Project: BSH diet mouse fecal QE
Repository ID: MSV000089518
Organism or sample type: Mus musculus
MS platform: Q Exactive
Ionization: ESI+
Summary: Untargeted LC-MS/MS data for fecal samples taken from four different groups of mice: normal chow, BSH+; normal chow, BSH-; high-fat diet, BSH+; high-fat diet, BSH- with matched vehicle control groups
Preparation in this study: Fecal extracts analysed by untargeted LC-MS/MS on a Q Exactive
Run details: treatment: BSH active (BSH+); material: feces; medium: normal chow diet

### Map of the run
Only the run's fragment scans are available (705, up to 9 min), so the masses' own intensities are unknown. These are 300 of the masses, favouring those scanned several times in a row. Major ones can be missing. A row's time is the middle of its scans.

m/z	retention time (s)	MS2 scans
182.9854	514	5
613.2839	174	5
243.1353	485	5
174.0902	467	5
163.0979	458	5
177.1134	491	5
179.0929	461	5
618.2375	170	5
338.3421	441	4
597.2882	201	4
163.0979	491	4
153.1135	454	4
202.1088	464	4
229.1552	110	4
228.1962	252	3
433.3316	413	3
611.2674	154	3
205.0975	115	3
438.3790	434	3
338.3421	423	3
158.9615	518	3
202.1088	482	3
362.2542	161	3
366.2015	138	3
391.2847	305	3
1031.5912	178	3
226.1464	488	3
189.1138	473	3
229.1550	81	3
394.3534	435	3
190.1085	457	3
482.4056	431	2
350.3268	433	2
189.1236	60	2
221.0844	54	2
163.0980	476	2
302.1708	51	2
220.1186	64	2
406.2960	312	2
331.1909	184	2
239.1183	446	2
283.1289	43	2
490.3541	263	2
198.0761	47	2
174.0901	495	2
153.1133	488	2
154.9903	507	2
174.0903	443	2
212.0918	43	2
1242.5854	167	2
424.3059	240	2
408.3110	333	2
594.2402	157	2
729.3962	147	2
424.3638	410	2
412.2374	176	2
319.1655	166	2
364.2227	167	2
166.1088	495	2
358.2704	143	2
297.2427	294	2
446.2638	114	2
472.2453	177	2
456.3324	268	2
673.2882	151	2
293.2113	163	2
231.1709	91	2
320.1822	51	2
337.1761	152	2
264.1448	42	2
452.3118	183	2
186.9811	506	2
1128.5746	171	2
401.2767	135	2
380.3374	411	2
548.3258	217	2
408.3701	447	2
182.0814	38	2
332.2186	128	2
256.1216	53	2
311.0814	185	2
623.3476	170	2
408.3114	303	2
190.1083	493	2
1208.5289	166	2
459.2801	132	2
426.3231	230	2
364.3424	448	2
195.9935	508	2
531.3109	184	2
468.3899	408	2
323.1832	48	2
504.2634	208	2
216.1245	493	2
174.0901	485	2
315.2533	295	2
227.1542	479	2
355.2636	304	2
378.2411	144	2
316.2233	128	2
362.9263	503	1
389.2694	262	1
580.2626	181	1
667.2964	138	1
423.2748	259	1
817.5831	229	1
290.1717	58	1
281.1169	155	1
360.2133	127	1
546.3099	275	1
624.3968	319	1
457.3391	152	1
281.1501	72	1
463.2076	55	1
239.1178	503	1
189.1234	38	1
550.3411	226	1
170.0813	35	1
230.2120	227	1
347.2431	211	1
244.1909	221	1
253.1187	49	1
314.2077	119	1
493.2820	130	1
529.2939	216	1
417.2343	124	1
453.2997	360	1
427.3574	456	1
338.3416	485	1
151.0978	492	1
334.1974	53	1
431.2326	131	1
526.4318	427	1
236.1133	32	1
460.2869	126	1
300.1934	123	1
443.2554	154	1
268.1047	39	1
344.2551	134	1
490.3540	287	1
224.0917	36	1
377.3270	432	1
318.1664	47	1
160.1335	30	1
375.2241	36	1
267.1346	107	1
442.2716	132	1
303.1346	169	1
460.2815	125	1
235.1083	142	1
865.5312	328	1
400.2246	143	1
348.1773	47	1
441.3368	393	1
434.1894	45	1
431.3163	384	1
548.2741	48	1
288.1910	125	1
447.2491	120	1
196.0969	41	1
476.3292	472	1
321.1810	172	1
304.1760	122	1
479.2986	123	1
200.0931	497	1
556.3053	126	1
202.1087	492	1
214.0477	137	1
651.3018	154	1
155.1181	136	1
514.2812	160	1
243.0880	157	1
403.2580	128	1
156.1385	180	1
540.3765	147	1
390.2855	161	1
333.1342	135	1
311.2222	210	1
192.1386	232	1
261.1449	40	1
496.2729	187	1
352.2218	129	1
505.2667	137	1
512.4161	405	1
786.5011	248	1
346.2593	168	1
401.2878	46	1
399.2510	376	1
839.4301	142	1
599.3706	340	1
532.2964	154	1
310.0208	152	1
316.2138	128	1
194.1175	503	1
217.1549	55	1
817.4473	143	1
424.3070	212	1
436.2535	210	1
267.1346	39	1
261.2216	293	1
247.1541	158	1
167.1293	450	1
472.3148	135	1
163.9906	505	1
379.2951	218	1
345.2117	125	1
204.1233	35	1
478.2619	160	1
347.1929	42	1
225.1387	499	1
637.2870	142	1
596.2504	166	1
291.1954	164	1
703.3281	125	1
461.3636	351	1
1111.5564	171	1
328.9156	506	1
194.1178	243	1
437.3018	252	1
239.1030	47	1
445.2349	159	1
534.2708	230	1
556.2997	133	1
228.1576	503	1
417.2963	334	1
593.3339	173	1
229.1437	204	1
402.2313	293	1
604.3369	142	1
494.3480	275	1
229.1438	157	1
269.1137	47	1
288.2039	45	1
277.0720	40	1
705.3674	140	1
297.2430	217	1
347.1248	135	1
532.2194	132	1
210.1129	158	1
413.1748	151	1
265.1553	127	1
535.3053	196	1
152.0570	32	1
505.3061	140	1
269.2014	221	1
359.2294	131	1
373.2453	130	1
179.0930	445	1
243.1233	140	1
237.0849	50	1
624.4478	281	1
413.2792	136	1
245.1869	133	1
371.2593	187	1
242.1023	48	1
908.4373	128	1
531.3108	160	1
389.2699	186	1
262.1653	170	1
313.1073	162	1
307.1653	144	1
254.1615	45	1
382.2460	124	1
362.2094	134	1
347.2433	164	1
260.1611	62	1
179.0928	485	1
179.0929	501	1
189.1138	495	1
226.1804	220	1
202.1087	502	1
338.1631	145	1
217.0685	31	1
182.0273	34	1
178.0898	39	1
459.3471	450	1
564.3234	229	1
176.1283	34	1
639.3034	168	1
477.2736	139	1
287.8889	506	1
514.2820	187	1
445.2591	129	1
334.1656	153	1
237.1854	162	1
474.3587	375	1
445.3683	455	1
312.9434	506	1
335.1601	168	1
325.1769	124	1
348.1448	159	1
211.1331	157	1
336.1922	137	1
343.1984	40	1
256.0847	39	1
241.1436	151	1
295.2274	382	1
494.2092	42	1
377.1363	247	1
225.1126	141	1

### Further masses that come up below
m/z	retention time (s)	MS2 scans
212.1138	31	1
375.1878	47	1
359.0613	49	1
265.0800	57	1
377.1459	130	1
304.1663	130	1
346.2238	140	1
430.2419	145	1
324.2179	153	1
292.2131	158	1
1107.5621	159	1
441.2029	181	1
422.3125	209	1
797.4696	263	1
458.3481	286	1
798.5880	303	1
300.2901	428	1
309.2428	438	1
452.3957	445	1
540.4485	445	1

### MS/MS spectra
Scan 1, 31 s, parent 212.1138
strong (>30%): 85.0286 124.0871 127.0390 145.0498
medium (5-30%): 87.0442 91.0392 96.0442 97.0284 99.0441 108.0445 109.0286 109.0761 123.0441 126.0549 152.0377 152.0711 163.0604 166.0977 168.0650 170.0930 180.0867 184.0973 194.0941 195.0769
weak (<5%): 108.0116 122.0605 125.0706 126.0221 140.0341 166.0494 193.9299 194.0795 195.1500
Tentatively Methyl beta-galactoside, COC1OC(CO)C(O)C(O)C1O or a related isomer (C7H14O6, [M+NH4]+). Estimated probability 0.67. Class: Organooxygen compounds.

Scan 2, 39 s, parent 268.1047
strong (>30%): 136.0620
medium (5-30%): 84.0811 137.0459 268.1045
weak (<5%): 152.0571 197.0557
Losses from the precursor: C5H8O4 to 136.0620. Assigned product ions: 137.0459 C5H5N4O+, 136.0620 C5H6N5+. [M+H]+ of C10H13N5O4; probably Adenosine, Nc1ncnc2c1ncn2C1OC(CO)C(O)C1O or a near isomer. Estimated probability 0.76.
Candidates for C10H13N5O4 [M+H]+, with the chance of each: Adenosine, Nc1ncnc2c1ncn2C1OC(CO)C(O)C1O 0.44; 2-(6-aminopurin-9-yl)-5-(hydroxymethyl)oxolane-2,4-diol, Nc1ncnc2c1ncn2C1(O)CC(O)C(CO)O1 0.03; none of these 0.53

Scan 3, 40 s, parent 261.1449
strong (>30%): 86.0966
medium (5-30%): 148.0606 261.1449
[M+H]+ of C11H20N2O5; probably Leu-Glu, CC(C)CC(N)C(=O)NC(CCC(=O)O)C(=O)O or a near isomer. Estimated probability 0.88.

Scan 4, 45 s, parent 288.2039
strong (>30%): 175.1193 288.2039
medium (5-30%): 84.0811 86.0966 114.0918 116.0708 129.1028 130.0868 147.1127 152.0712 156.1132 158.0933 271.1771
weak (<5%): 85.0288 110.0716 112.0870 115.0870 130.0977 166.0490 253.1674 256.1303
Tentative: isoleucylarginine (C12H25N5O3, [M+H]+), CCC(C)C(N)C(=O)NC(CCCN=C(N)N)C(=O)O, or a close isomer.

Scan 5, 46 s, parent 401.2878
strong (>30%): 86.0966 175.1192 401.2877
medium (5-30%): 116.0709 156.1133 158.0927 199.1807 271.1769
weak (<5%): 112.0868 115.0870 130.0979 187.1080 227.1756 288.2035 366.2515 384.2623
isoleucylleucylarginine, CCC(C)C(N)C(=O)NC(CC(C)C)C(=O)NC(CCCN=C(N)N)C(=O)O or a close isomer (C18H36N6O4, [M+H]+). Estimated probability 0.95.

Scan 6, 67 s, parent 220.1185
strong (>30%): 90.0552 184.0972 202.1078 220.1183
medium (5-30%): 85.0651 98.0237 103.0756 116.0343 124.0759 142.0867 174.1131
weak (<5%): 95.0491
Losses: H2O (water) to 202.1078, H4O2 (two waters) to 184.0972. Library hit: pantothenic acid; C9H17NO5; [M+H]+; CC(C)(CO)C(O)C(=O)NCCC(=O)O. Stereochemistry is not determined.

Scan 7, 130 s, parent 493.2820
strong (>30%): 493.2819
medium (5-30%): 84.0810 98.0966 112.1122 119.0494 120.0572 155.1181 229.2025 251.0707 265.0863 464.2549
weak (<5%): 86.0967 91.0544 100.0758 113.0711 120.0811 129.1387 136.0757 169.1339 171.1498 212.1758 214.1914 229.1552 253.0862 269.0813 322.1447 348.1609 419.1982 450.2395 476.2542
Losses from the precursor: NH3 to 476.2542. Tentatively O=C1C2c3cc(ccc3OC2c2ccc(O)cc2)C2CC(O)=NCCCN1CCCCNCCCN2 or a related isomer (C28H36N4O4, [M+H]+). Estimated probability 0.52.
Candidates for C28H36N4O4 [M+H]+, with the chance of each: O=C1C2c3cc(ccc3OC2c2ccc(O)cc2)C2CC(O)=NCCCN1CCCCNCCCN2 0.35; O=C1CC2NCCCNCCCCN(CCCN1)C(=O)C=Cc1ccc(O)c(c1)Oc1ccc2cc1 0.12; O=C1CC2NCCCNCCCCN(CCCN1)C(=O)C1c3c(cccc32)OC1c1ccc(O)cc1 0.11; O=C1CC2NCCCCNCCCN(CCCN1)C(=O)C1c3cc2ccc3OC1c1ccc(O)cc1 0.06; none of these 0.36

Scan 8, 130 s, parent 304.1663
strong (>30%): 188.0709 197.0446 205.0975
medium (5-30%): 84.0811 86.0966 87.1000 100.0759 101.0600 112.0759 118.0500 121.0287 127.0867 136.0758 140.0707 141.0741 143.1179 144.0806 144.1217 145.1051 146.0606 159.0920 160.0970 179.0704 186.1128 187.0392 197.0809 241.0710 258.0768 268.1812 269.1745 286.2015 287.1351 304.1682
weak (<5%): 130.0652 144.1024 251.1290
Fragments: 205.0975 C11H13N2O2+, 188.0709 C11H10NO2+, 160.0970 C7H14NO3+, 143.1179 C7H15N2O+, 112.0759 C6H10NO+, 86.0966 C5H12N+. [M+H]+ of C16H21N3O3; probably Val-trp, CC(C)C(N)C(=O)NC(Cc1c[nH]c2ccccc12)C(=O)O or a near isomer. Estimated probability 0.74.
Candidates for C16H21N3O3 [M+H]+, with the chance of each: Val-trp, CC(C)C(N)C(=O)NC(Cc1c[nH]c2ccccc12)C(=O)O 0.26; NCCCCC(=O)NC(Cc1c[nH]c2ccccc12)C(=O)O (in silico) 0.04; 2-(2-aminopentanoylamino)-3-(1H-indol-3-yl)propanoic acid, CCCC(N)C(=O)NC(Cc1c[nH]c2ccccc12)C(=O)O 0.04; none of these 0.66

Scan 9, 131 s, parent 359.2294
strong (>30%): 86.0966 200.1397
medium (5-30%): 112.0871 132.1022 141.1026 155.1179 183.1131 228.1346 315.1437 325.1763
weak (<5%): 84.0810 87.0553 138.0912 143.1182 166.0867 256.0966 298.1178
Tentatively Leu-Asn-Ile, CCC(C)C(NC(=O)C(CC(N)=O)NC(=O)C(N)CC(C)C)C(=O)O or a related isomer (C16H30N4O5, [M+H]+). Estimated probability 0.50.

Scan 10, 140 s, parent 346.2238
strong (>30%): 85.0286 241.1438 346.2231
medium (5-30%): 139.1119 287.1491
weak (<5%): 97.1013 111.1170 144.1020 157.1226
Assigned ions: 287.1491 C14H23O6+, 241.1438 C13H21O4+, 157.1226 C9H17O2+, 144.1020 C7H14NO2+, 139.1119 C9H15O+, 85.0286 C4H5O2+. Lipid: CAR 10:1;O2 (C17H31NO6, [M+H]+). Only the carbons, unsaturation and extra oxygens of the chain are known.

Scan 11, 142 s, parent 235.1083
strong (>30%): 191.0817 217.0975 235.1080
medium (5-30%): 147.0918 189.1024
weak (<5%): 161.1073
Losses from the precursor: H2O to 217.0975, CH2O2 to 189.1024. [M+H]+ of C12H14N2O3; best candidate, uncertain: 4-(2-hydroxyethyl)-6,7-dimethyl-1H-quinoxaline-2,3-dione, Cc1cc2[nH]c(=O)c(=O)n(CCO)c2cc1C. Estimated probability 0.56.
Candidates for C12H14N2O3 [M+H]+, with the chance of each: 4-(2-hydroxyethyl)-6,7-dimethyl-1H-quinoxaline-2,3-dione, Cc1cc2[nH]c(=O)c(=O)n(CCO)c2cc1C 0.56; none of these 0.44

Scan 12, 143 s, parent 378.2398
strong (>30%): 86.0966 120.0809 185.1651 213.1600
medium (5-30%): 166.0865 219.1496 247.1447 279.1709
Tentatively Ile-Val-Phe, CCC(C)C(N)C(=O)NC(C(=O)NC(Cc1ccccc1)C(=O)O)C(C)C or a related isomer (C20H31N3O4, [M+H]+). Estimated probability 0.52.
Candidates for C20H31N3O4 [M+H]+, with the chance of each: Ile-Val-Phe, CCC(C)C(N)C(=O)NC(C(=O)NC(Cc1ccccc1)C(=O)O)C(C)C 0.13; Leu-Val-Phe, CC(C)CC(N)C(=O)NC(C(=O)NC(Cc1ccccc1)C(=O)O)C(C)C 0.10; Val-Leu-Phe, CC(C)CC(NC(=O)C(N)C(C)C)C(=O)NC(Cc1ccccc1)C(=O)O 0.07; Val-Ile-Phe, CCC(C)C(NC(=O)C(N)C(C)C)C(=O)NC(Cc1ccccc1)C(=O)O 0.06; none of these 0.64

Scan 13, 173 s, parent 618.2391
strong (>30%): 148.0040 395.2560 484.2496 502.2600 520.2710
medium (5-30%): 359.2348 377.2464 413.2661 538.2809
Losses from the precursor: SO3 to 538.2809. Assigned product ions: 538.2809 C26H45NNaO7S+, 520.2710 C26H43NNaO6S+. Tentatively 3-Sulfocholyltaurine, CC(CCC(=O)NCCS(=O)(=O)O)C1CCC2C3C(O)CC4CC(OS(=O)(=O)O)CCC4(C)C3CC(O)C12C or a related isomer (C26H45NO10S2, [M+Na]+). Estimated probability 0.52.
Candidates for C26H45NO10S2 [M+Na]+, with the chance of each: 3-Sulfocholyltaurine, CC(CCC(=O)NCCS(=O)(=O)O)C1CCC2C3C(O)CC4CC(OS(=O)(=O)O)CCC4(C)C3CC(O)C12C 0.14; CC(CCC(=O)NCCS(=O)(=O)O)C1CCC2C3C(OS(=O)(=O)O)CC4CC(O)CCC4(C)C3CC(O)C12C 0.09; CC(CCC(=O)NCCS(=O)(=O)O)C1CCC2C3C(OS(=O)(=O)O)C(O)C4CC(O)CCC4(C)C3CCC12C 0.07; none of these 0.70

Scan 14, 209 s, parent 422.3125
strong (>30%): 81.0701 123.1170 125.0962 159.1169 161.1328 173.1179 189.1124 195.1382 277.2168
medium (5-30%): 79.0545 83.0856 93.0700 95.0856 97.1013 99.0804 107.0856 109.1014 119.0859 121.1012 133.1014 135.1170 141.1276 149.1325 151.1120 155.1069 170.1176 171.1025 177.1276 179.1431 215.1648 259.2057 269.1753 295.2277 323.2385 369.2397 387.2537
Fragments: 277.2168 C18H29O2+, 195.1382 C12H19O2+, 189.1124 C9H17O4+, 173.1179 C9H17O3+, 125.0962 C8H13O+, 81.0701 C6H9+. Probably MG 18:1;O3, C21H40O7, as [M+NH4]+. Estimated probability 0.81.

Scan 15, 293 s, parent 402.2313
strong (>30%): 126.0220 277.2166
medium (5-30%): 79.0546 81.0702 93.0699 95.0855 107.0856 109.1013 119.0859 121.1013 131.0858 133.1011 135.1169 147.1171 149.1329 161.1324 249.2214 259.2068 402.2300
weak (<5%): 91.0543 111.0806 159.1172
A weak lead: FA 18:3;O amide of taurine, C20H35NO5S, [M+H]+. Estimated probability 0.61.

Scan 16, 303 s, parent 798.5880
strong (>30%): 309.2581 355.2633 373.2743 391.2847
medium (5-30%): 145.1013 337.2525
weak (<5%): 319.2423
[2M+NH4]+ of C24H38O4; probably 12-Ketolithocholic acid, CC(CCC(=O)O)C1CCC2C3CCC4CC(O)CCC4(C)C3CC(=O)C12C or a near isomer. Another ion of the same compound would help confirm this. Estimated probability 0.78.

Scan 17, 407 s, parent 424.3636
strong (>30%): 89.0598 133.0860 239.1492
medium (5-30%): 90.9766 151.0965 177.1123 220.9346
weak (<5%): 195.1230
Assigned ions: 239.1492 C10H23O6+, 195.1230 C8H19O5+, 151.0965 C6H15O4+. [M+NH4]+ of C22H46O6; probably Laureth-5, CCCCCCCCCCCCOCCOCCOCCOCCOCCO or a near isomer. Estimated probability 0.78.
Candidates for C22H46O6 [M+NH4]+, with the chance of each: Laureth-5, CCCCCCCCCCCCOCCOCCOCCOCCOCCO 0.49; CCCCCCCCCCC(C)OCCOCCOCCOCCOCCO 0.17; CCCCCCCCCC(CC)OCCOCCOCCOCCOCCO 0.09; CCCCCCCC(CCCC)OCCOCCOCCOCCOCCO 0.04; none of these 0.21

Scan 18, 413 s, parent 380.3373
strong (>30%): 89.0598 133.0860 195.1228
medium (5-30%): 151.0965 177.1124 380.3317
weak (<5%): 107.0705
Tentatively 3,6,9,12-Tetraoxatetracosan-1-ol, CCCCCCCCCCCCOCCOCCOCCOCCO or a related isomer (C20H42O5, [M+NH4]+). Estimated probability 0.69.

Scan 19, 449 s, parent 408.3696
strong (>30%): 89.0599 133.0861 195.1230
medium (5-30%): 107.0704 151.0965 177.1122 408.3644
Fragments: 195.1230 C8H19O5+, 151.0965 C6H15O4+, 107.0704 C4H11O3+. Tentatively 2-[2-[2-(2-tetradecoxyethoxy)ethoxy]ethoxy]ethanol, CCCCCCCCCCCCCCOCCOCCOCCOCCO or a related isomer (C22H46O5, [M+NH4]+). Estimated probability 0.64.

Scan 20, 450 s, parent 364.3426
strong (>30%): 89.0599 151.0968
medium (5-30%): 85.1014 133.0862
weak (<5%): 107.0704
Assigned product ions: 151.0968 C6H15O4+, 107.0704 C4H11O3+, 85.1014 C6H13+. Tentatively 2-[2-(2-tetradecoxyethoxy)ethoxy]ethanol, CCCCCCCCCCCCCCOCCOCCOCCO or a related isomer (C20H42O4, [M+NH4]+). Estimated probability 0.60.

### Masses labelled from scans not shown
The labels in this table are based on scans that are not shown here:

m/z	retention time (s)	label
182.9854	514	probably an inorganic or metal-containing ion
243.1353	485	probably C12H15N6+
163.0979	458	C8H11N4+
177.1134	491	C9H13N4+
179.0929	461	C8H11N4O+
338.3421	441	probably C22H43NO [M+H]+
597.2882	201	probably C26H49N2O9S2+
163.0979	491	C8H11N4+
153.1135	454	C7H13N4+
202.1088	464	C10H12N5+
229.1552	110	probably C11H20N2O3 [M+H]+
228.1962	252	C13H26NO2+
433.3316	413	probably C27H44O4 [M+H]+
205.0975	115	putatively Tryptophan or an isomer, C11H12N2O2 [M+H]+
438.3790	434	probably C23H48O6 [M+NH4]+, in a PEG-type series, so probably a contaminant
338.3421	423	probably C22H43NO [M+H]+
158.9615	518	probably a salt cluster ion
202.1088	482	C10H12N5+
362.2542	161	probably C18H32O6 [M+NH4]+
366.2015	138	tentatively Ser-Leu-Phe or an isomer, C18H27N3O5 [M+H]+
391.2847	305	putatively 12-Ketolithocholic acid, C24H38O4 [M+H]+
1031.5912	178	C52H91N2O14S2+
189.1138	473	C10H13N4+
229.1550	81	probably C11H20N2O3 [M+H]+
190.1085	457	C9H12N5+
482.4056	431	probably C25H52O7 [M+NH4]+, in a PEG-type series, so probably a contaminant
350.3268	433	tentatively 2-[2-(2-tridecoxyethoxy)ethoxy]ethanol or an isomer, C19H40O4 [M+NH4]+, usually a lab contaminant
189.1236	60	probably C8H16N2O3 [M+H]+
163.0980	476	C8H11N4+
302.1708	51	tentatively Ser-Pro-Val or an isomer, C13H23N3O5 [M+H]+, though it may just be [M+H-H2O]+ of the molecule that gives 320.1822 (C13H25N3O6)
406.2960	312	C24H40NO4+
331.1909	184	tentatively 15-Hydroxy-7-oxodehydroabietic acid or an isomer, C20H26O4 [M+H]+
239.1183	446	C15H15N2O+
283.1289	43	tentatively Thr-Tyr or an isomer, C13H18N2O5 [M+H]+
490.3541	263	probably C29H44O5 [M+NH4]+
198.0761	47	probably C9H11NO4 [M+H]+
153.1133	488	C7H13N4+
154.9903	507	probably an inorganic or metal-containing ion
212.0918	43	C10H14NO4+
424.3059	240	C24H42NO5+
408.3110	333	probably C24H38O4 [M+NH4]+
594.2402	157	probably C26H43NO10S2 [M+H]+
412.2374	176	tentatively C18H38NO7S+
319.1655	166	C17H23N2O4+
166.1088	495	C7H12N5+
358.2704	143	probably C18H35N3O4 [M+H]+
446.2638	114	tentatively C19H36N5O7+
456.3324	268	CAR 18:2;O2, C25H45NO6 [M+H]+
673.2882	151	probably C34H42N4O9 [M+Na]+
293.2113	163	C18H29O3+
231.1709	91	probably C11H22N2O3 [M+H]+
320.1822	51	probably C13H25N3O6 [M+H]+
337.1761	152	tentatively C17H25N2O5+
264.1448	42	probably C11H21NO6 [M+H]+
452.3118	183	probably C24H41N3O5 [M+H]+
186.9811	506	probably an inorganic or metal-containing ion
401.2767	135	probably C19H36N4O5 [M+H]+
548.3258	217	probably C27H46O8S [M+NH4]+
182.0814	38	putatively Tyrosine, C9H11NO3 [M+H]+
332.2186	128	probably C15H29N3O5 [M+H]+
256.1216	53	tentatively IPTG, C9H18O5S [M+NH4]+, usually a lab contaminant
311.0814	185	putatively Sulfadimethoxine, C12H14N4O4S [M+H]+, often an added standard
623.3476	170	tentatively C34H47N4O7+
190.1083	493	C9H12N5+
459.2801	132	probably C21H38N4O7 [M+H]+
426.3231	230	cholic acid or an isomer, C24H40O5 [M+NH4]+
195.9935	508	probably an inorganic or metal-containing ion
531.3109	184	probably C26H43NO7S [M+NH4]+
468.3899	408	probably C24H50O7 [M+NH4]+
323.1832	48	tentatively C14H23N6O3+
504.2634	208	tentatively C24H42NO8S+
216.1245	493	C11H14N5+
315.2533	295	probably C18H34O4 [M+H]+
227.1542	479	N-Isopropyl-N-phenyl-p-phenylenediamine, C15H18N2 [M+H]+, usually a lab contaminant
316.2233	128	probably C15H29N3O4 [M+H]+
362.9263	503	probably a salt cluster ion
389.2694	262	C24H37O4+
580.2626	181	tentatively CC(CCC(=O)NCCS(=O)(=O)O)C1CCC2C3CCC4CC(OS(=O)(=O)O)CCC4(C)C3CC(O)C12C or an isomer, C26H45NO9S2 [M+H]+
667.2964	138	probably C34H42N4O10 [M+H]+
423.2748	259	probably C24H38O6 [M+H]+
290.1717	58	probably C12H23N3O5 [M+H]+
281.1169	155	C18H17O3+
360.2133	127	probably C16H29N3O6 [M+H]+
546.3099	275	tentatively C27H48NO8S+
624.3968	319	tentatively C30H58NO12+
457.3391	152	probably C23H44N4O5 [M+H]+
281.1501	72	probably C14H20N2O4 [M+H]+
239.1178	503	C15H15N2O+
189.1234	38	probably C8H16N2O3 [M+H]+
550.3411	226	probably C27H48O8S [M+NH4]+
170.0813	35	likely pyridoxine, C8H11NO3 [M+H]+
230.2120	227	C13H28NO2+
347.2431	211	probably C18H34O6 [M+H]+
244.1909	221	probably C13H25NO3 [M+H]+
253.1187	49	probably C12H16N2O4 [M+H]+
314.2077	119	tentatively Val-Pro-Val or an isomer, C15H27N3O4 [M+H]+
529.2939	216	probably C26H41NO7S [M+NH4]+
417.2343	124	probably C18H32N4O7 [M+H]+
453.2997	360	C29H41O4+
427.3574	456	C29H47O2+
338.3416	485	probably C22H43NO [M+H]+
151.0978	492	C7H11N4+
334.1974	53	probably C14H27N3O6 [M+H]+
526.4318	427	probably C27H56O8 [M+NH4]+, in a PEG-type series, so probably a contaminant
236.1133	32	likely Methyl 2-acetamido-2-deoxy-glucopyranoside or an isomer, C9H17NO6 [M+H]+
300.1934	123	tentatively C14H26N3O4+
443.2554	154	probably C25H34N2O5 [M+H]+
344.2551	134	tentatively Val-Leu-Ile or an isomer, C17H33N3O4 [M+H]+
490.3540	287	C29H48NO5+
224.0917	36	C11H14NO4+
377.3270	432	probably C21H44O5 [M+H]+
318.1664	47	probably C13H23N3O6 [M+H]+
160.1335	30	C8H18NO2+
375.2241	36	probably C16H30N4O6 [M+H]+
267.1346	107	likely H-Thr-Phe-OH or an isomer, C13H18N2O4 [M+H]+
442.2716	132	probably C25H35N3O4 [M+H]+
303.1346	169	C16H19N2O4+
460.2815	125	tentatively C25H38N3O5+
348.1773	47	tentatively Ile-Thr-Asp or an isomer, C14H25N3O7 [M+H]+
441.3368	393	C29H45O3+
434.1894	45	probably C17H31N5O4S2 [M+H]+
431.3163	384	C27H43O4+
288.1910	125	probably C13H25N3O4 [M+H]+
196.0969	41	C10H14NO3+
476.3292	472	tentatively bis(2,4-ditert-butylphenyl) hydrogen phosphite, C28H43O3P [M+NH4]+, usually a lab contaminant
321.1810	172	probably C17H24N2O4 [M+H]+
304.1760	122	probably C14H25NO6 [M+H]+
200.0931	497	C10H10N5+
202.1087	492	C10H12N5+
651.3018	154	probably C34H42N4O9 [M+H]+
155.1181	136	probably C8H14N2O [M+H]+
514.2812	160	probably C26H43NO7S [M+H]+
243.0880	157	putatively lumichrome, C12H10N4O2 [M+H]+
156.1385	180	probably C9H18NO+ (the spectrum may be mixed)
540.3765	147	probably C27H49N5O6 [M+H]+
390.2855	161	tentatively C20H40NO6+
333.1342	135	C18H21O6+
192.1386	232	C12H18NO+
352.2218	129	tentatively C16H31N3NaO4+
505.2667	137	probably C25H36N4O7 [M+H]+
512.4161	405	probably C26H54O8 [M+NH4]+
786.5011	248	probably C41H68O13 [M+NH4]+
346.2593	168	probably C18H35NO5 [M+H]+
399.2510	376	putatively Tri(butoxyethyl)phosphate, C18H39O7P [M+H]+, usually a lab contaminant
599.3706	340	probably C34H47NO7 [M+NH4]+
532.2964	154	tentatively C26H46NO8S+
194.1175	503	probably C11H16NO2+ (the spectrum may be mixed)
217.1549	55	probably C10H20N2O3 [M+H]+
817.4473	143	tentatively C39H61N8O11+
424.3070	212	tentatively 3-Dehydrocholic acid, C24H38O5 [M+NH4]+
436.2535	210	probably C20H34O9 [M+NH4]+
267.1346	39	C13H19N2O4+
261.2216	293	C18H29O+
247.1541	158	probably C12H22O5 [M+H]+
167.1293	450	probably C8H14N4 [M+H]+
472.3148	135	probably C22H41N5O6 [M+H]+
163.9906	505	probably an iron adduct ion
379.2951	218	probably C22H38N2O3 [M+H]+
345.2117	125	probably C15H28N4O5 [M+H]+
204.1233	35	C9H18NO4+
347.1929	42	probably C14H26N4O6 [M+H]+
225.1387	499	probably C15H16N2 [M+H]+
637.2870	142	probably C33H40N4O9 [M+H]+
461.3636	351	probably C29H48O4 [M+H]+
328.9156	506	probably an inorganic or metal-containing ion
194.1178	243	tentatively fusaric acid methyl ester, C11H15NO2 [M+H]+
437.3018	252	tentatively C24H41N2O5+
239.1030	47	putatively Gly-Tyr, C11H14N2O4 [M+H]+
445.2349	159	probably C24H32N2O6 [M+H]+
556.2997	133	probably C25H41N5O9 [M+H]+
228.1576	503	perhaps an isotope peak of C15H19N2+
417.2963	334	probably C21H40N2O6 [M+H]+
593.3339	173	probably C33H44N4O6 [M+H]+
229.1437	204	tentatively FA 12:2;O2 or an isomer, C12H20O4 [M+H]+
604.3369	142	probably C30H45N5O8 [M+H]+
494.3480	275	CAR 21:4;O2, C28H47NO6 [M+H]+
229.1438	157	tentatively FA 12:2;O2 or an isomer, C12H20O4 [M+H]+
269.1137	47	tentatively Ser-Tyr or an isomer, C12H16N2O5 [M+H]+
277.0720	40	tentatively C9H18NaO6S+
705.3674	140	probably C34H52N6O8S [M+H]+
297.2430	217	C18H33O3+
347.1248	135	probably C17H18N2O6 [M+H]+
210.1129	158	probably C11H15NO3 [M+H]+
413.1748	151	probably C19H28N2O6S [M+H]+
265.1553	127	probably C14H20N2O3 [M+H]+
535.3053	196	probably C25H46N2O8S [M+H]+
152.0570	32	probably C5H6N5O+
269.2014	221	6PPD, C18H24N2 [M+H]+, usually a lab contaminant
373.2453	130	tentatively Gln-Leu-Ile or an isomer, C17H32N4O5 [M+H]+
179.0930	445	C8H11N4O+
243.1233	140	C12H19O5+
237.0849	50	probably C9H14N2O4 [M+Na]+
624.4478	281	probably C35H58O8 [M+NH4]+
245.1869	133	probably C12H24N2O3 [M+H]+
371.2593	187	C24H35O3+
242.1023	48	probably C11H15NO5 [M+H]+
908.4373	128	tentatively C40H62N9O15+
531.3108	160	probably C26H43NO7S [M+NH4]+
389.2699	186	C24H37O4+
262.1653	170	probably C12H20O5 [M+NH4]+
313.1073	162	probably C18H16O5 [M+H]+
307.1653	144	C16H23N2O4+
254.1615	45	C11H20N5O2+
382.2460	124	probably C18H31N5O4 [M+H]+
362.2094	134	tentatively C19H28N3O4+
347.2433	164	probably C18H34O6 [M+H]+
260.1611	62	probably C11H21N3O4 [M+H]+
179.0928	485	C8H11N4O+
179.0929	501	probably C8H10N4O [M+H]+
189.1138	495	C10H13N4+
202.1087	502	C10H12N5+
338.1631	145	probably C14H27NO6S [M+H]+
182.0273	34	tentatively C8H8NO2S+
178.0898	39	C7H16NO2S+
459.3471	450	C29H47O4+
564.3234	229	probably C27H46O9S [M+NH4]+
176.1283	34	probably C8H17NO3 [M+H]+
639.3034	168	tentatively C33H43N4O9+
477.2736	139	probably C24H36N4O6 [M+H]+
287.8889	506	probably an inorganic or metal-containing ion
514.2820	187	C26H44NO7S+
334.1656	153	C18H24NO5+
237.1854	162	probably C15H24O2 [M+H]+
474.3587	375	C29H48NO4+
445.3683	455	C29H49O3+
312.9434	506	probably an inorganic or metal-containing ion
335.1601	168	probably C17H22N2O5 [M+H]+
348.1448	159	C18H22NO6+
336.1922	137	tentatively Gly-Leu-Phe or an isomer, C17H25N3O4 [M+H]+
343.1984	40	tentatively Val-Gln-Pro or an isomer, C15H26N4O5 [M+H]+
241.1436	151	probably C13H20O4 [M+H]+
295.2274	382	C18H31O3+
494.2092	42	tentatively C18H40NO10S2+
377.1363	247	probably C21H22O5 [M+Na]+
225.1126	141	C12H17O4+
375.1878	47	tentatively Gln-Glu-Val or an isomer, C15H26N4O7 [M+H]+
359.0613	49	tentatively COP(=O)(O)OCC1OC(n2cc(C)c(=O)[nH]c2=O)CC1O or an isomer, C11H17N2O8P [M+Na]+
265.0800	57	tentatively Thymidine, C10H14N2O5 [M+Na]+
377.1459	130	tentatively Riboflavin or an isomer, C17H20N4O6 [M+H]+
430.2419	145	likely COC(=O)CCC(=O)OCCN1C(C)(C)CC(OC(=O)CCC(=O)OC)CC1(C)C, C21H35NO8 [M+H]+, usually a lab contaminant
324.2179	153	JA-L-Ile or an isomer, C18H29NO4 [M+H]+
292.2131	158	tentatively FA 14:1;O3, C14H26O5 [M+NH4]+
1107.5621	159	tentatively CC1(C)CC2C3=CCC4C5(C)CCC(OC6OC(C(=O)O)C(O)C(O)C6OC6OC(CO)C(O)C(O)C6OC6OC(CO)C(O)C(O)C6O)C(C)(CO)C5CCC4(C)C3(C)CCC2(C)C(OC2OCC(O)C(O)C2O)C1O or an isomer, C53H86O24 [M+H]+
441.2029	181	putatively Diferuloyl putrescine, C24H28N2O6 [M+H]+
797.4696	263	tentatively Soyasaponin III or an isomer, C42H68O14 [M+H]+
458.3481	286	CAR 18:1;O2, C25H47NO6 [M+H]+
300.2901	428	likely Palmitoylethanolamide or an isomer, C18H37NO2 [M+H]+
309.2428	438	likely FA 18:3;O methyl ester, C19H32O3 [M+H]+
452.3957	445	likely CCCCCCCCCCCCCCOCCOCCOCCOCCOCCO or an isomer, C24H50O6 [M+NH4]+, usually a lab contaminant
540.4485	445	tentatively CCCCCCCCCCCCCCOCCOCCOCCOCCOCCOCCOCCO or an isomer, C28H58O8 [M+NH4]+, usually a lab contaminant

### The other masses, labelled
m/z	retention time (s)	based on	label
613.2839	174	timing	probably [M+NH4]+ of the molecule that gives 618.2375 (tentatively 3-Sulfocholyltaurine or an isomer)
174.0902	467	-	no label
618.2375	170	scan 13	tentatively 3-Sulfocholyltaurine or an isomer, C26H45NO10S2 [M+Na]+
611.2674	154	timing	probably [M+NH4]+ of the molecule that gives 594.2402 (C26H43NO10S2)
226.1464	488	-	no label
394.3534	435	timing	probably [M+NH4]+ of the molecule that gives 377.3270 (C21H44O5)
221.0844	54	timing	probably [M+H-H2O]+ of the molecule that gives 256.1216 (tentatively IPTG), usually a lab contaminant
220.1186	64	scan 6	putatively pantothenic acid, C9H17NO5 [M+H]+
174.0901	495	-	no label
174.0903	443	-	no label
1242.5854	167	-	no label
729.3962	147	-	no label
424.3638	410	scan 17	likely Laureth-5 or an isomer, C22H46O6 [M+NH4]+, usually a lab contaminant
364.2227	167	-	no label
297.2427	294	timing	probably [M+H-H2O]+ of the molecule that gives 315.2533 (C18H34O4)
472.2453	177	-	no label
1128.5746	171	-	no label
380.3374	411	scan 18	tentatively 3,6,9,12-Tetraoxatetracosan-1-ol or an isomer, C20H42O5 [M+NH4]+, usually a lab contaminant
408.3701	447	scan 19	tentatively 2-[2-[2-(2-tetradecoxyethoxy)ethoxy]ethoxy]ethanol or an isomer, C22H46O5 [M+NH4]+, usually a lab contaminant
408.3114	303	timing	probably [M+NH4]+ of the molecule that gives 391.2847 (putatively 12-Ketolithocholic acid)
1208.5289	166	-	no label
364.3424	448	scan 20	tentatively 2-[2-(2-tetradecoxyethoxy)ethoxy]ethanol or an isomer, C20H42O4 [M+NH4]+, usually a lab contaminant
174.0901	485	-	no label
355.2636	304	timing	probably [M+H-2H2O]+ of the molecule that gives 391.2847 (putatively 12-Ketolithocholic acid)
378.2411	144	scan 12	tentatively Ile-Val-Phe or an isomer, C20H31N3O4 [M+H]+
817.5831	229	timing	probably [2M+H]+ of the molecule that gives 426.3231 (cholic acid or an isomer)
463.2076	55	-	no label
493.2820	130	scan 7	tentatively O=C1C2c3cc(ccc3OC2c2ccc(O)cc2)C2CC(O)=NCCCN1CCCCNCCCN2 or an isomer, C28H36N4O4 [M+H]+
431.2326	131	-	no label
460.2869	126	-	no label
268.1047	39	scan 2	likely Adenosine or an isomer, C10H13N5O4 [M+H]+
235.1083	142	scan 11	tentatively 4-(2-hydroxyethyl)-6,7-dimethyl-1H-quinoxaline-2,3-dione, C12H14N2O3 [M+H]+
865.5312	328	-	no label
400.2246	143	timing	probably [M+Na]+ of the molecule that gives 378.2411 (tentatively Ile-Val-Phe or an isomer)
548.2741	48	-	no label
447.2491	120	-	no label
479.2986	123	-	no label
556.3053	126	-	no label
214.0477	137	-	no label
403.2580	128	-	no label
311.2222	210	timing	probably [M+H-2H2O]+ of the molecule that gives 347.2431 (C18H34O6)
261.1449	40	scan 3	likely Leu-Glu or an isomer, C11H20N2O5 [M+H]+
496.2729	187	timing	probably [M+H-H2O]+ of the molecule that gives 531.3109 (C26H43NO7S)
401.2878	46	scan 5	isoleucylleucylarginine or an isomer, C18H36N6O4 [M+H]+
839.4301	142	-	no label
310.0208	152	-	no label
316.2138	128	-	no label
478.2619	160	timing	probably [M+H-2H2O]+ of the molecule that gives 514.2812 (C26H43NO7S)
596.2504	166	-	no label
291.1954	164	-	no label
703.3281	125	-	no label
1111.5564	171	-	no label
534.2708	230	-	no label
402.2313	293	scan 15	tentatively FA 18:3;O amide of taurine, C20H35NO5S [M+H]+
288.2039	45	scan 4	tentatively isoleucylarginine or an isomer, C12H25N5O3 [M+H]+
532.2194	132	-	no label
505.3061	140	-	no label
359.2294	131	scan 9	tentatively Leu-Asn-Ile or an isomer, C16H30N4O5 [M+H]+
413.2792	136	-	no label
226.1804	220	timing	probably [M+H-H2O]+ of the molecule that gives 244.1909 (C13H25NO3)
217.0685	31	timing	probably [M+Na]+ of the molecule that gives 212.1138 (tentatively Methyl beta-galactoside or an isomer)
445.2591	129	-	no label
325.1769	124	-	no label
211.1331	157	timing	probably [M+H-H2O]+ of the molecule that gives 229.1438 (tentatively FA 12:2;O2 or an isomer)
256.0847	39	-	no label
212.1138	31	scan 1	tentatively Methyl beta-galactoside or an isomer, C7H14O6 [M+NH4]+
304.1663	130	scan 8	likely Val-trp or an isomer, C16H21N3O3 [M+H]+
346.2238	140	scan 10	CAR 10:1;O2, C17H31NO6 [M+H]+
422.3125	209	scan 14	likely MG 18:1;O3, C21H40O7 [M+NH4]+
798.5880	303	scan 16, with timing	probably [2M+NH4]+ of the molecule that gives 391.2847 (putatively 12-Ketolithocholic acid)

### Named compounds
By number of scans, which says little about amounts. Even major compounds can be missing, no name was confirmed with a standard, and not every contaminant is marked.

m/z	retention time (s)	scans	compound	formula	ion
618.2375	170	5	tentatively 3-Sulfocholyltaurine or an isomer	C26H45NO10S2	[M+Na]+
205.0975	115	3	putatively Tryptophan or an isomer	C11H12N2O2	[M+H]+
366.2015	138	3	tentatively Ser-Leu-Phe or an isomer	C18H27N3O5	[M+H]+
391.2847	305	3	putatively 12-Ketolithocholic acid	C24H38O4	[M+H]+
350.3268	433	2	tentatively 2-[2-(2-tridecoxyethoxy)ethoxy]ethanol or an isomer, usually a lab contaminant	C19H40O4	[M+NH4]+
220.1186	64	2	putatively pantothenic acid	C9H17NO5	[M+H]+
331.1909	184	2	tentatively 15-Hydroxy-7-oxodehydroabietic acid or an isomer	C20H26O4	[M+H]+
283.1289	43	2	tentatively Thr-Tyr or an isomer	C13H18N2O5	[M+H]+
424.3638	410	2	likely Laureth-5 or an isomer, usually a lab contaminant	C22H46O6	[M+NH4]+
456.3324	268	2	CAR 18:2;O2	C25H45NO6	[M+H]+
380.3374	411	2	tentatively 3,6,9,12-Tetraoxatetracosan-1-ol or an isomer, usually a lab contaminant	C20H42O5	[M+NH4]+
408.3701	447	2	tentatively 2-[2-[2-(2-tetradecoxyethoxy)ethoxy]ethoxy]ethanol or an isomer, usually a lab contaminant	C22H46O5	[M+NH4]+
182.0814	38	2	putatively Tyrosine	C9H11NO3	[M+H]+
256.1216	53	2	tentatively IPTG, usually a lab contaminant	C9H18O5S	[M+NH4]+
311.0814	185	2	putatively Sulfadimethoxine, often an added standard	C12H14N4O4S	[M+H]+
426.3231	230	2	cholic acid or an isomer	C24H40O5	[M+NH4]+
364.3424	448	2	tentatively 2-[2-(2-tetradecoxyethoxy)ethoxy]ethanol or an isomer, usually a lab contaminant	C20H42O4	[M+NH4]+
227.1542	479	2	N-Isopropyl-N-phenyl-p-phenylenediamine, usually a lab contaminant	C15H18N2	[M+H]+
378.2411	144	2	tentatively Ile-Val-Phe or an isomer	C20H31N3O4	[M+H]+
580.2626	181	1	tentatively CC(CCC(=O)NCCS(=O)(=O)O)C1CCC2C3CCC4CC(OS(=O)(=O)O)CCC4(C)C3CC(O)C12C or an isomer	C26H45NO9S2	[M+H]+
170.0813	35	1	likely pyridoxine	C8H11NO3	[M+H]+
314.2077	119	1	tentatively Val-Pro-Val or an isomer	C15H27N3O4	[M+H]+
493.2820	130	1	tentatively O=C1C2c3cc(ccc3OC2c2ccc(O)cc2)C2CC(O)=NCCCN1CCCCNCCCN2 or an isomer	C28H36N4O4	[M+H]+
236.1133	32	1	likely Methyl 2-acetamido-2-deoxy-glucopyranoside or an isomer	C9H17NO6	[M+H]+
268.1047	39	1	likely Adenosine or an isomer	C10H13N5O4	[M+H]+
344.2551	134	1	tentatively Val-Leu-Ile or an isomer	C17H33N3O4	[M+H]+
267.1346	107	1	likely H-Thr-Phe-OH or an isomer	C13H18N2O4	[M+H]+
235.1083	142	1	tentatively 4-(2-hydroxyethyl)-6,7-dimethyl-1H-quinoxaline-2,3-dione	C12H14N2O3	[M+H]+
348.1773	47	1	tentatively Ile-Thr-Asp or an isomer	C14H25N3O7	[M+H]+
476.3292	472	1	tentatively bis(2,4-ditert-butylphenyl) hydrogen phosphite, usually a lab contaminant	C28H43O3P	[M+NH4]+
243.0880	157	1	putatively lumichrome	C12H10N4O2	[M+H]+
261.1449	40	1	likely Leu-Glu or an isomer	C11H20N2O5	[M+H]+
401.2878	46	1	isoleucylleucylarginine or an isomer	C18H36N6O4	[M+H]+
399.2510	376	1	putatively Tri(butoxyethyl)phosphate, usually a lab contaminant	C18H39O7P	[M+H]+
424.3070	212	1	tentatively 3-Dehydrocholic acid	C24H38O5	[M+NH4]+
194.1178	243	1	tentatively fusaric acid methyl ester	C11H15NO2	[M+H]+
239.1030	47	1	putatively Gly-Tyr	C11H14N2O4	[M+H]+
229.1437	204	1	tentatively FA 12:2;O2 or an isomer	C12H20O4	[M+H]+
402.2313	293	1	tentatively FA 18:3;O amide of taurine	C20H35NO5S	[M+H]+
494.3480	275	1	CAR 21:4;O2	C28H47NO6	[M+H]+
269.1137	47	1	tentatively Ser-Tyr or an isomer	C12H16N2O5	[M+H]+
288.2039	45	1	tentatively isoleucylarginine or an isomer	C12H25N5O3	[M+H]+
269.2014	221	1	6PPD, usually a lab contaminant	C18H24N2	[M+H]+
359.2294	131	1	tentatively Leu-Asn-Ile or an isomer	C16H30N4O5	[M+H]+
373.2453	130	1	tentatively Gln-Leu-Ile or an isomer	C17H32N4O5	[M+H]+
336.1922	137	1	tentatively Gly-Leu-Phe or an isomer	C17H25N3O4	[M+H]+
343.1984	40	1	tentatively Val-Gln-Pro or an isomer	C15H26N4O5	[M+H]+
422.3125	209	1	likely MG 18:1;O3	C21H40O7	[M+NH4]+
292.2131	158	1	tentatively FA 14:1;O3	C14H26O5	[M+NH4]+
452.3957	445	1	likely CCCCCCCCCCCCCCOCCOCCOCCOCCOCCO or an isomer, usually a lab contaminant	C24H50O6	[M+NH4]+
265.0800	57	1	tentatively Thymidine	C10H14N2O5	[M+Na]+
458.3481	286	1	CAR 18:1;O2	C25H47NO6	[M+H]+
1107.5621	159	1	tentatively CC1(C)CC2C3=CCC4C5(C)CCC(OC6OC(C(=O)O)C(O)C(O)C6OC6OC(CO)C(O)C(O)C6OC6OC(CO)C(O)C(O)C6O)C(C)(CO)C5CCC4(C)C3(C)CCC2(C)C(OC2OCC(O)C(O)C2O)C1O or an isomer	C53H86O24	[M+H]+
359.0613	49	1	tentatively COP(=O)(O)OCC1OC(n2cc(C)c(=O)[nH]c2=O)CC1O or an isomer	C11H17N2O8P	[M+Na]+
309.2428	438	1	likely FA 18:3;O methyl ester	C19H32O3	[M+H]+
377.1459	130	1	tentatively Riboflavin or an isomer	C17H20N4O6	[M+H]+
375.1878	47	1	tentatively Gln-Glu-Val or an isomer	C15H26N4O7	[M+H]+
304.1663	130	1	likely Val-trp or an isomer	C16H21N3O3	[M+H]+
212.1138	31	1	tentatively Methyl beta-galactoside or an isomer	C7H14O6	[M+NH4]+
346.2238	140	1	CAR 10:1;O2	C17H31NO6	[M+H]+
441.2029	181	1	putatively Diferuloyl putrescine	C24H28N2O6	[M+H]+
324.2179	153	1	JA-L-Ile or an isomer	C18H29NO4	[M+H]+
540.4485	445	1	tentatively CCCCCCCCCCCCCCOCCOCCOCCOCCOCCOCCOCCO or an isomer, usually a lab contaminant	C28H58O8	[M+NH4]+
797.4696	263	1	tentatively Soyasaponin III or an isomer	C42H68O14	[M+H]+
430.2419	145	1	likely COC(=O)CCC(=O)OCCN1C(C)(C)CC(OC(=O)CCC(=O)OC)CC1(C)C, usually a lab contaminant	C21H35NO8	[M+H]+
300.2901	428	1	likely Palmitoylethanolamide or an isomer	C18H37NO2	[M+H]+